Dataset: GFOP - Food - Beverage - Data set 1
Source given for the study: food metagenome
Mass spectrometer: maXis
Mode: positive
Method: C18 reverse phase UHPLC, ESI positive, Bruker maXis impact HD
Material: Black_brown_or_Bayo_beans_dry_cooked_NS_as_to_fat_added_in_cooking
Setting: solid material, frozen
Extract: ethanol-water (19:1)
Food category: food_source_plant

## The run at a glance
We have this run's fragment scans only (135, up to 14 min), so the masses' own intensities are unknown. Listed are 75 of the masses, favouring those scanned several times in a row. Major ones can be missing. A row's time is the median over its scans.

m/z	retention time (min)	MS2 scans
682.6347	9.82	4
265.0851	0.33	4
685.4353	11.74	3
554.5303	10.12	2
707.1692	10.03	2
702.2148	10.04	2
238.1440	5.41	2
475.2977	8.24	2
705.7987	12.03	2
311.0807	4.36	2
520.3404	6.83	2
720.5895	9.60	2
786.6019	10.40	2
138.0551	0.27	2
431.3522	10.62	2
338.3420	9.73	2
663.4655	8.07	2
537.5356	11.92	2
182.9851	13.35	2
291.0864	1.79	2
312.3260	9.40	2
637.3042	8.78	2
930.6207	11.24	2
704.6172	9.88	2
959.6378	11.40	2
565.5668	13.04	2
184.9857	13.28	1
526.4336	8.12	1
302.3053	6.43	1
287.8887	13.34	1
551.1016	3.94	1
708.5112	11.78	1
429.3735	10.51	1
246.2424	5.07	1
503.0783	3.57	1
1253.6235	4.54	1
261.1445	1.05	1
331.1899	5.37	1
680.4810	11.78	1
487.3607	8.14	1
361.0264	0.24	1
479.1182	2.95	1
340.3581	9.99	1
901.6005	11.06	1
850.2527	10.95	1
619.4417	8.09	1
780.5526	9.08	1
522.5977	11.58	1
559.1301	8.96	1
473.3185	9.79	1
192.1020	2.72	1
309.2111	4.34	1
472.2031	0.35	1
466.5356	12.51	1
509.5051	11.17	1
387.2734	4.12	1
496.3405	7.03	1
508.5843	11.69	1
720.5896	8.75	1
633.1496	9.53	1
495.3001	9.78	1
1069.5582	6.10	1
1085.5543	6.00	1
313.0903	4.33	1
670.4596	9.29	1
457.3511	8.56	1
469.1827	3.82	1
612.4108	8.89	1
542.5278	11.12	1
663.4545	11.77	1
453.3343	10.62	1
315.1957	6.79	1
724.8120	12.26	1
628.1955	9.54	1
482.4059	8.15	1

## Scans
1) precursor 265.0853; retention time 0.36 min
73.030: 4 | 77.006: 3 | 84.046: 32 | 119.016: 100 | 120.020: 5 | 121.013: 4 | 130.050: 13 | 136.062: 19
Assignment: [M+H]+ of C9H16N2O5S, probably Glutamyl-S-methylcysteine, CSCC(NC(=O)CCC(N)C(=O)O)C(=O)O. (p = 0.71). Likely class: Carboxylic acids and derivatives.
Assigned peaks:
m/z 84.046 C4H6NO+
m/z 119.016 C4H7O2S+
m/z 121.013 C3H5O5+
m/z 130.050 C5H8NO3+
Chance of each structure for C9H16N2O5S [M+H]+:
Glutamyl-S-methylcysteine, CSCC(NC(=O)CCC(N)C(=O)O)C(=O)O, p=0.71
none of these, p=0.29

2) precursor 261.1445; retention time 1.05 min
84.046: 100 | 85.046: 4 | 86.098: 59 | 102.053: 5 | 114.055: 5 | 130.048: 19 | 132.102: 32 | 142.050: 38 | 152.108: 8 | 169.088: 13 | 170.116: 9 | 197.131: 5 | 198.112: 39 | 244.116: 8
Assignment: [M+H]+ of C11H20N2O5; probably gamma-Glutamylleucine, CC(C)CC(NC(=O)CCC(N)C(=O)O)C(=O)O or a near isomer. (p = 0.72). Likely class: Carboxylic acids and derivatives. This scan alone may not settle the call.
Assigned peaks:
m/z 84.046 C4H6NO+
m/z 114.055 C5H8NO2+
m/z 132.102 C6H14NO2+
m/z 142.050 C6H8NO3+
Chance of each structure for C11H20N2O5 [M+H]+:
gamma-Glutamylleucine, CC(C)CC(NC(=O)CCC(N)C(=O)O)C(=O)O, p=0.32
gamma-Glu-Ile, CCC(C)C(NC(=O)CCC(N)C(=O)O)C(=O)O, p=0.09
none of these, p=0.59

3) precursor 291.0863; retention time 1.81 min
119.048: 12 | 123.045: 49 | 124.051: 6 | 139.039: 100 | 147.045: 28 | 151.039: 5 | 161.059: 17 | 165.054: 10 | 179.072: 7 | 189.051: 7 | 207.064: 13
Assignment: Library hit: epicatechin; C15H14O6; [M+H]+; Oc1cc(O)c2c(c1)OC(c1ccc(O)c(O)c1)C(O)C2. The spectrum does not separate it from 3`,4,4`,5,7-Pentahydroxyflavan (Oc1cc(O)c2c(c1)OC(c1ccc(O)c(O)c1)CC2O). Class: Flavonoids.
Assigned peaks:
m/z 123.045 C7H7O2+
m/z 139.039 C7H7O3+
m/z 147.045 C9H7O2+
m/z 151.039 C8H7O3+
m/z 161.059 C10H9O2+
m/z 165.054 C9H9O3+

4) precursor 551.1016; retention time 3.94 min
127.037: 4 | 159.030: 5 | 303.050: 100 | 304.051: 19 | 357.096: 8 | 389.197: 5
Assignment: Level 2: Quercetin 3-O-malonylglucoside | C24H22O15 | [M+H]+ | c1(O)cc(-c2oc3cc(O)cc(O)c3c(=O)c2OC2OC(COC(=O)CC(=O)O)C(O)C(O)C2O)ccc1O No standard was run, so an isomer is possible. (Flavonoids).
Assigned peaks:
m/z 303.050 C15H11O7+

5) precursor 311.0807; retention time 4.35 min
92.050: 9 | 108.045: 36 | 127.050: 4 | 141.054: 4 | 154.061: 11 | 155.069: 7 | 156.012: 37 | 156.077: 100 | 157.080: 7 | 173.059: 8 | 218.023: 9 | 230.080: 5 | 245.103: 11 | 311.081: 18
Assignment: [M+H]+ of C12H14N4O4S, probably Sulfadimethoxine, COc1cc(NS(=O)(=O)c2ccc(N)cc2)nc(OC)n1. (p = 0.79). Likely class: Benzene and substituted derivatives.
Assigned peaks:
m/z 92.050 C6H6N+
m/z 108.045 C6H6NO+
m/z 154.061 C6H8N3O2+
m/z 156.012 C6H6NO2S+
m/z 156.077 C6H10N3O2+
m/z 218.023 C6H8N3O4S+ (loss of C6H7N)
m/z 245.103 C12H13N4O2+ (loss of H2O2S)
m/z 311.081 C12H15N4O4S+ (precursor)
Chance of each structure for C12H14N4O4S [M+H]+:
Sulfadimethoxine, COc1cc(NS(=O)(=O)c2ccc(N)cc2)nc(OC)n1, p=0.79
sulphamoprine, COc1cc(OC)nc(NS(=O)(=O)c2ccc(N)cc2)n1, p=0.09
Sulfadoxine, COc1ncnc(NS(=O)(=O)c2ccc(N)cc2)c1OC, p=0.05
none of these, p=0.07

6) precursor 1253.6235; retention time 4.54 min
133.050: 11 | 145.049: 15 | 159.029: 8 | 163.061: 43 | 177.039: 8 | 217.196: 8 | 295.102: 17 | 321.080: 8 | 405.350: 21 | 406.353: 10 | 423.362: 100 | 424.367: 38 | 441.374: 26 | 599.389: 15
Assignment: [M+H]+ of C59H96O28; a weak lead is CC1(C)CC(OC2OCC(O)C(O)C2OC2OC(CO)C(O)C(O)C2O)C2(C)CCC3(C)C(=CCC4C5(C)CCC(OC6OC(C(=O)O)C(O)C(O)C6OC6OC(CO)C(O)C(O)C6OC6OC(CO)C(O)C(O)C6O)C(C)(CO)C5CCC43C)C2C1 or something close to it. (p = 0.51).
Assigned peaks:
m/z 133.050 C5H9O4+
m/z 159.029 C6H7O5+
m/z 163.061 C6H11O5+
m/z 177.039 C6H9O6+
m/z 217.196 C16H25+
m/z 295.102 C11H19O9+
m/z 423.362 C30H47O+
m/z 441.374 C30H49O2+

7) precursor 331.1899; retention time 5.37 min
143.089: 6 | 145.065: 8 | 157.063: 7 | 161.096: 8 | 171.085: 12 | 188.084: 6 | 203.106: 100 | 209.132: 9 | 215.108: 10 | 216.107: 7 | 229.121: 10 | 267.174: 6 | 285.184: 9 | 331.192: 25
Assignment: [M+H]+ of C20H26O4; a weak lead is 15-Hydroxy-7-oxodehydroabietic acid, CC(C)(O)c1ccc2c(c1)C(=O)CC1C(C)(C(=O)O)CCCC21C or something close to it. (p = 0.55).
Assigned peaks:
m/z 145.065 C10H9O+
m/z 161.096 C11H13O+
m/z 203.106 C13H15O2+
m/z 267.174 C19H23O+ (loss of CH2O2 + H2O)
m/z 285.184 C19H25O2+ (loss of CH2O2)
m/z 331.192 C20H27O4+ (precursor)
Chance of each structure for C20H26O4 [M+H]+:
15-Hydroxy-7-oxodehydroabietic acid, CC(C)(O)c1ccc2c(c1)C(=O)CC1C(C)(C(=O)O)CCCC21C, p=0.39
none of these, p=0.61

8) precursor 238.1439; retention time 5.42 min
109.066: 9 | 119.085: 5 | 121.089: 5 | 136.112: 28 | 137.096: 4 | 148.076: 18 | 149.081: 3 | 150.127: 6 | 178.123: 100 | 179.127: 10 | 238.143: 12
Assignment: Likely formula C13H19NO3 ([M+H]+, ion C13H20NO3+). (p = 0.86).
Assigned peaks:
m/z 109.066 C7H9O+
m/z 119.085 C9H11+
m/z 136.112 C9H14N+
m/z 137.096 C9H13O+
m/z 148.076 C9H10NO+ (loss of C4H10O2)
m/z 178.123 C11H16NO+ (loss of C2H4O2)
m/z 238.143 C13H20NO3+ (precursor)

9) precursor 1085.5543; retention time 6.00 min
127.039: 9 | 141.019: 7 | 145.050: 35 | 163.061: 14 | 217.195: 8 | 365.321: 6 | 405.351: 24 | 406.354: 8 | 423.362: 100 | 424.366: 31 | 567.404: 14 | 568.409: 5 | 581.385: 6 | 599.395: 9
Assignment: [M+H]+ of C54H84O22; probably CC1=C(O)C(=O)CC(OC2CC(C)(C)CC3C4=CCC5C6(C)CCC(OC7OC(C(=O)O)C(O)C(O)C7OC7OC(CO)C(O)C(O)C7OC7OC(CO)C(O)C(O)C7O)C(C)(CO)C6CCC5(C)C4(C)CCC23C)O1 or a near isomer. (p = 0.70). Likely class: Prenol lipids.
Assigned peaks:
m/z 127.039 C6H7O3+
m/z 141.019 C6H5O4+
m/z 145.050 C6H9O4+
m/z 163.061 C6H11O5+
m/z 217.195 C16H25+
m/z 365.321 C27H41+
m/z 405.351 C30H45+
m/z 423.362 C30H47O+
m/z 599.395 C36H55O7+

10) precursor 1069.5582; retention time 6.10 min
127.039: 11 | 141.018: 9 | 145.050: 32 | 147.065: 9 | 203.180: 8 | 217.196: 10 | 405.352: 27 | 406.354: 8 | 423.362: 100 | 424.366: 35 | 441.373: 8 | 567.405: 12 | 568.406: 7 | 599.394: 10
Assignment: [M+H]+ of C54H84O21; probably Soyasaponin bg, CC1=C(O)C(=O)CC(OC2CC(C)(C)CC3C4=CCC5C6(C)CCC(OC7OC(C(=O)O)C(O)C(O)C7OC7OC(CO)C(O)C(O)C7OC7OC(C)C(O)C(O)C7O)C(C)(CO)C6CCC5(C)C4(C)CCC23C)O1 or a near isomer. (p = 0.72).
Assigned peaks:
m/z 127.039 C6H7O3+
m/z 141.018 C6H5O4+
m/z 145.050 C6H9O4+
m/z 147.065 C6H11O4+
m/z 203.180 C15H23+
m/z 217.196 C16H25+
m/z 405.352 C30H45+
m/z 423.362 C30H47O+
m/z 441.373 C30H49O2+
m/z 599.394 C36H55O7+

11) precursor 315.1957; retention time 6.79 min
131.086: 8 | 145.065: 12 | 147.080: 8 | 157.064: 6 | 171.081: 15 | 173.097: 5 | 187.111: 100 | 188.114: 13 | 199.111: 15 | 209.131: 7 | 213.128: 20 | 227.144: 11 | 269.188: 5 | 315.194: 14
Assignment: [M+H]+, C20H26O3, CC(C)c1ccc2c(c1)C(=O)CC1C(C)(C(=O)O)CCCC21C, 1,4a-dimethyl-9-oxo-7-propan-2-yl-3,4,10,10a-tetrahydro-2H-phenanthrene-1-carboxylic acid [level 2]. Class: Lipids and lipid-like molecules > Prenol lipids.
Assigned peaks:
m/z 131.086 C10H11+
m/z 145.065 C10H9O+
m/z 147.080 C10H11O+
m/z 157.064 C11H9O+
m/z 171.081 C12H11O+
m/z 173.097 C12H13O+
m/z 187.111 C13H15O+
m/z 199.111 C14H15O+
m/z 213.128 C15H17O+
m/z 227.144 C16H19O+ (loss of C4H8O2)
m/z 315.194 C20H27O3+ (precursor)

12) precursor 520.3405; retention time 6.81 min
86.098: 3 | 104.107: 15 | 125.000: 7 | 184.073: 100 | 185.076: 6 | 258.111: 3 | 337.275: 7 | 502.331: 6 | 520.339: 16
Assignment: [M+H]+ of LPC 18:2, C26H50NO7P (rule-based lipid annotation).
Assigned peaks:
m/z 104.107 C5H14NO+
m/z 125.000 C2H6O4P+
m/z 184.073 C5H15NO4P+
m/z 337.275 C21H37O3+
m/z 502.331 C26H49NO6P+ (loss of H2O)
m/z 520.339 C26H51NO7P+ (precursor)

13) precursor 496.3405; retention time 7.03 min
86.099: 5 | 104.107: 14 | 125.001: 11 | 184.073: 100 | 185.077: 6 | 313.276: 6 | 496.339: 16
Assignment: lysophosphatidylcholine; LPC 16:0; C24H50NO7P; [M+H]+.
Assigned peaks:
m/z 104.107 C5H14NO+
m/z 125.001 C2H6O4P+
m/z 184.073 C5H15NO4P+
m/z 496.339 C24H51NO7P+ (precursor)

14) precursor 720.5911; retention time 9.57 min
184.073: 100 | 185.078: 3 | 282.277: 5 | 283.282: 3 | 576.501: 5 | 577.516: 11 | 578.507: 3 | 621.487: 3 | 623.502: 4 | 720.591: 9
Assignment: Lipid: PC O-32:0 (C40H82NO7P, [M+H]+). Only the total of carbons and double bonds is known.
Assigned peaks:
m/z 184.073 C5H15NO4P+
m/z 720.591 C40H83NO7P+ (precursor)

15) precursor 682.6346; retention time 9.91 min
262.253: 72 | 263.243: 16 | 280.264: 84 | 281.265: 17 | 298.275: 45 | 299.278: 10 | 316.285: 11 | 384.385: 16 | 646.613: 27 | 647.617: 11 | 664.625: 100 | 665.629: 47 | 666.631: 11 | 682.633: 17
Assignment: Likely formula C42H83NO5 ([M+H]+, ion C42H84NO5+). (p = 0.99). Likely class: Sphingolipids.
Assigned peaks:
m/z 262.253 C18H32N+
m/z 280.264 C18H34NO+
m/z 298.275 C18H36NO2+
m/z 316.285 C18H38NO3+
m/z 384.385 C24H50NO2+
m/z 646.613 C42H80NO3+ (loss of 2 H2O)
m/z 664.625 C42H82NO4+ (loss of H2O)
m/z 682.633 C42H84NO5+ (precursor)

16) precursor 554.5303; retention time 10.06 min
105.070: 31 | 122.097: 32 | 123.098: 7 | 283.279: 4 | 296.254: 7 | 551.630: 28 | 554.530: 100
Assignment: Likely formula C38H67NO ([M+H]+, ion C38H68NO+). (p = 0.91).
Assigned peaks:
m/z 105.070 C8H9+
m/z 122.097 C8H12N+
m/z 554.530 C38H68NO+ (precursor)

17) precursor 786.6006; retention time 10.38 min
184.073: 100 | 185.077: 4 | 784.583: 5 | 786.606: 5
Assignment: phosphatidylcholine; PC 36:2; C44H84NO8P; [M+H]+.
Assigned peaks:
m/z 184.073 C5H15NO4P+
m/z 786.606 C44H85NO8P+ (precursor)

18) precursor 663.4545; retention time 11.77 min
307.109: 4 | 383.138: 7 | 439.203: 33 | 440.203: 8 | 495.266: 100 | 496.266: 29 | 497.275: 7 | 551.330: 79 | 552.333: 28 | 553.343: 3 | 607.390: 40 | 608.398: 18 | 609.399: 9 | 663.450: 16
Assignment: Tris(2,4-di-tert-butylphenyl)phosphate, C42H63O4P, [M+H]+, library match (level 2). SMILES CC(C)(C)c1ccc(OP(=O)(Oc2ccc(C(C)(C)C)cc2C(C)(C)C)Oc2ccc(C(C)(C)C)cc2C(C)(C)C)c(C(C)(C)C)c1. Belongs to Organic acids and derivatives / Organic phosphoric acids and derivatives.
Assigned peaks:
m/z 439.203 C26H32O4P+
m/z 495.266 C30H40O4P+
m/z 551.330 C34H48O4P+
m/z 607.390 C38H56O4P+ (loss of C4H8)
m/z 608.398 C38H57O4P+•
m/z 663.450 C42H64O4P+ (precursor)

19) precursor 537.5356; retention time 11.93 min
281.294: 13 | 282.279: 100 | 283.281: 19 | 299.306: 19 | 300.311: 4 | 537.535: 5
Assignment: [M+H]+ of C34H68N2O2; a weak lead is N-[2-(hexadecanoylamino)ethyl]hexadecanamide, CCCCCCCCCCCCCCCC(=O)NCCNC(=O)CCCCCCCCCCCCCCC or something close to it. (p = 0.68). Likely class: Fatty Acyls.
Assigned peaks:
m/z 282.279 C18H36NO+
m/z 299.306 C18H39N2O+
m/z 537.535 C34H69N2O2+ (precursor)

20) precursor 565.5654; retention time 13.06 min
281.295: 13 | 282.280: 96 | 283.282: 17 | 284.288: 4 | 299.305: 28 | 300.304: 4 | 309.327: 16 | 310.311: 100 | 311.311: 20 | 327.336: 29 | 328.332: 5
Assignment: [M+H]+ of C36H72N2O2; a weak lead is N-[2-(hexadecanoylamino)ethyl]octadecanamide, CCCCCCCCCCCCCCCCCC(=O)NCCNC(=O)CCCCCCCCCCCCCCC or something close to it. (p = 0.64). Likely class: Fatty Acyls.
Assigned peaks:
m/z 281.295 C18H37N2+
m/z 282.280 C18H36NO+
m/z 299.305 C18H39N2O+
m/z 309.327 C20H41N2+
m/z 310.311 C20H40NO+

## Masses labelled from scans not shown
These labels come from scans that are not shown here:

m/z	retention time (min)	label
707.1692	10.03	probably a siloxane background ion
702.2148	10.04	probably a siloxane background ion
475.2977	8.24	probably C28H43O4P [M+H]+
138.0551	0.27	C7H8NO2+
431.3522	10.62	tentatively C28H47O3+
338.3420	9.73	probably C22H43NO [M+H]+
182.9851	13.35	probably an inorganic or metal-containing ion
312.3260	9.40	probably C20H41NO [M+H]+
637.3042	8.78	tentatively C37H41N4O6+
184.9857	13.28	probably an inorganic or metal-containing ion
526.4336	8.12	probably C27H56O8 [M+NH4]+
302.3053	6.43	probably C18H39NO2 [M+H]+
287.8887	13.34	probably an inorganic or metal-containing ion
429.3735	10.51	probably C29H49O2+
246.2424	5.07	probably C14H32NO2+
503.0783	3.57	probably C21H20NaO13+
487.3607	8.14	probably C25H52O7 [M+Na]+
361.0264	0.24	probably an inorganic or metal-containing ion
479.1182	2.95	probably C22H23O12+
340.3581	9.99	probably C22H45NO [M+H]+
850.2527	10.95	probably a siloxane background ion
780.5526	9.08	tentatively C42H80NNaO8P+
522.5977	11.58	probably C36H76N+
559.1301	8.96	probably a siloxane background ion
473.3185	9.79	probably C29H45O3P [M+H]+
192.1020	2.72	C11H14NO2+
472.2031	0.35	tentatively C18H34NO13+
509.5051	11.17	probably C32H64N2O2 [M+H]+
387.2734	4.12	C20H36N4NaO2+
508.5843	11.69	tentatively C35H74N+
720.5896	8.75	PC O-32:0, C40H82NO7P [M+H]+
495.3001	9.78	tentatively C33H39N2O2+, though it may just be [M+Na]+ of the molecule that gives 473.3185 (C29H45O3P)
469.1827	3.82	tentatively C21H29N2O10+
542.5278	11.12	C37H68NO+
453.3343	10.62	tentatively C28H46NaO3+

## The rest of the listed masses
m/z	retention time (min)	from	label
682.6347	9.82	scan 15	probably C42H83NO5 [M+H]+
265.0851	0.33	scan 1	likely Glutamyl-S-methylcysteine, C9H16N2O5S [M+H]+
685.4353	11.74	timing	probably [M+Na]+ of the molecule that gives 663.4545 (putatively Tris(2,4-di-tert-butylphenyl)phosphate), usually a lab contaminant
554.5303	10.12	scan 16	probably C38H67NO [M+H]+
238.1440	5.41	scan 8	probably C13H19NO3 [M+H]+
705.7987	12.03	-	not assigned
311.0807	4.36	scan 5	likely Sulfadimethoxine, C12H14N4O4S [M+H]+, often an added standard
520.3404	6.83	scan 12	LPC 18:2, C26H50NO7P [M+H]+
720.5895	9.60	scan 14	PC O-32:0, C40H82NO7P [M+H]+
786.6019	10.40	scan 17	PC 36:2, C44H84NO8P [M+H]+
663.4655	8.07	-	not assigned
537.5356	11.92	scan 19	tentatively N-[2-(hexadecanoylamino)ethyl]hexadecanamide or an isomer, C34H68N2O2 [M+H]+, usually a lab contaminant
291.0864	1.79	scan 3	putatively epicatechin or an isomer, C15H14O6 [M+H]+
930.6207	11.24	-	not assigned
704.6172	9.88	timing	probably [M+Na]+ of the molecule that gives 682.6347 (C42H83NO5)
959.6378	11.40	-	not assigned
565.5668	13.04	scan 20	tentatively N-[2-(hexadecanoylamino)ethyl]octadecanamide or an isomer, C36H72N2O2 [M+H]+, usually a lab contaminant
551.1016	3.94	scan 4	putatively Quercetin 3-O-malonylglucoside or an isomer, C24H22O15 [M+H]+
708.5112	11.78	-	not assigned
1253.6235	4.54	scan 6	tentatively CC1(C)CC(OC2OCC(O)C(O)C2OC2OC(CO)C(O)C(O)C2O)C2(C)CCC3(C)C(=CCC4C5(C)CCC(OC6OC(C(=O)O)C(O)C(O)C6OC6OC(CO)C(O)C(O)C6OC6OC(CO)C(O)C(O)C6O)C(C)(CO)C5CCC43C)C2C1 or an isomer, C59H96O28 [M+H]+
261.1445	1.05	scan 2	likely gamma-Glutamylleucine or an isomer, C11H20N2O5 [M+H]+
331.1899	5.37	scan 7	tentatively 15-Hydroxy-7-oxodehydroabietic acid or an isomer, C20H26O4 [M+H]+
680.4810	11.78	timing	probably [M+NH4]+ of the molecule that gives 663.4545 (putatively Tris(2,4-di-tert-butylphenyl)phosphate), usually a lab contaminant
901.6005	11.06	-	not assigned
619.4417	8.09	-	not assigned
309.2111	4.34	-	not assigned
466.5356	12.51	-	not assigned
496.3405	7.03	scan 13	LPC 16:0, C24H50NO7P [M+H]+
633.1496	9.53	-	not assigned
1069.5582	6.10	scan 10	likely Soyasaponin bg or an isomer, C54H84O21 [M+H]+
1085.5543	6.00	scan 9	likely CC1=C(O)C(=O)CC(OC2CC(C)(C)CC3C4=CCC5C6(C)CCC(OC7OC(C(=O)O)C(O)C(O)C7OC7OC(CO)C(O)C(O)C7OC7OC(CO)C(O)C(O)C7O)C(C)(CO)C6CCC5(C)C4(C)CCC23C)O1 or an isomer, C54H84O22 [M+H]+
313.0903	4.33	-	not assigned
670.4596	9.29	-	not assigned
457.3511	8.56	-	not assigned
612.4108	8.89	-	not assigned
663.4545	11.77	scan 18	putatively Tris(2,4-di-tert-butylphenyl)phosphate, C42H63O4P [M+H]+, usually a lab contaminant
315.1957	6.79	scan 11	putatively 1,4a-dimethyl-9-oxo-7-propan-2-yl-3,4,10,10a-tetrahydro-2H-phenanthrene-1-carboxylic acid, C20H26O3 [M+H]+
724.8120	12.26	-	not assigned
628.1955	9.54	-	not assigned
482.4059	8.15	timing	probably [M+NH4]+ of the molecule that gives 487.3607 (C25H52O7)

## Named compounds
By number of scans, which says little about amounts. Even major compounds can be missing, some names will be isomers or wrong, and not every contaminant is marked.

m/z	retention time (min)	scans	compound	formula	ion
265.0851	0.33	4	likely Glutamyl-S-methylcysteine	C9H16N2O5S	[M+H]+
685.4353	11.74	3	putatively Tris(2,4-di-tert-butylphenyl)phosphate, usually a lab contaminant	C42H63O4P	probably [M+Na]+
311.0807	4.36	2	likely Sulfadimethoxine, often an added standard	C12H14N4O4S	[M+H]+
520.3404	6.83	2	LPC 18:2	C26H50NO7P	[M+H]+
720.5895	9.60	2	PC O-32:0	C40H82NO7P	[M+H]+
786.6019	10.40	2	PC 36:2	C44H84NO8P	[M+H]+
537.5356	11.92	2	tentatively N-[2-(hexadecanoylamino)ethyl]hexadecanamide or an isomer, usually a lab contaminant	C34H68N2O2	[M+H]+
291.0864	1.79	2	putatively epicatechin or an isomer	C15H14O6	[M+H]+
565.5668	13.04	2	tentatively N-[2-(hexadecanoylamino)ethyl]octadecanamide or an isomer, usually a lab contaminant	C36H72N2O2	[M+H]+
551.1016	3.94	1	putatively Quercetin 3-O-malonylglucoside or an isomer	C24H22O15	[M+H]+
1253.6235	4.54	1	tentatively CC1(C)CC(OC2OCC(O)C(O)C2OC2OC(CO)C(O)C(O)C2O)C2(C)CCC3(C)C(=CCC4C5(C)CCC(OC6OC(C(=O)O)C(O)C(O)C6OC6OC(CO)C(O)C(O)C6OC6OC(CO)C(O)C(O)C6O)C(C)(CO)C5CCC43C)C2C1 or an isomer	C59H96O28	[M+H]+
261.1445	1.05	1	likely gamma-Glutamylleucine or an isomer	C11H20N2O5	[M+H]+
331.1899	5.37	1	tentatively 15-Hydroxy-7-oxodehydroabietic acid or an isomer	C20H26O4	[M+H]+
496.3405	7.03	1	LPC 16:0	C24H50NO7P	[M+H]+
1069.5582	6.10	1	likely Soyasaponin bg or an isomer	C54H84O21	[M+H]+
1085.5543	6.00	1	likely CC1=C(O)C(=O)CC(OC2CC(C)(C)CC3C4=CCC5C6(C)CCC(OC7OC(C(=O)O)C(O)C(O)C7OC7OC(CO)C(O)C(O)C7OC7OC(CO)C(O)C(O)C7O)C(C)(CO)C6CCC5(C)C4(C)CCC23C)O1 or an isomer	C54H84O22	[M+H]+
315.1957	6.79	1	putatively 1,4a-dimethyl-9-oxo-7-propan-2-yl-3,4,10,10a-tetrahydro-2H-phenanthrene-1-carboxylic acid	C20H26O3	[M+H]+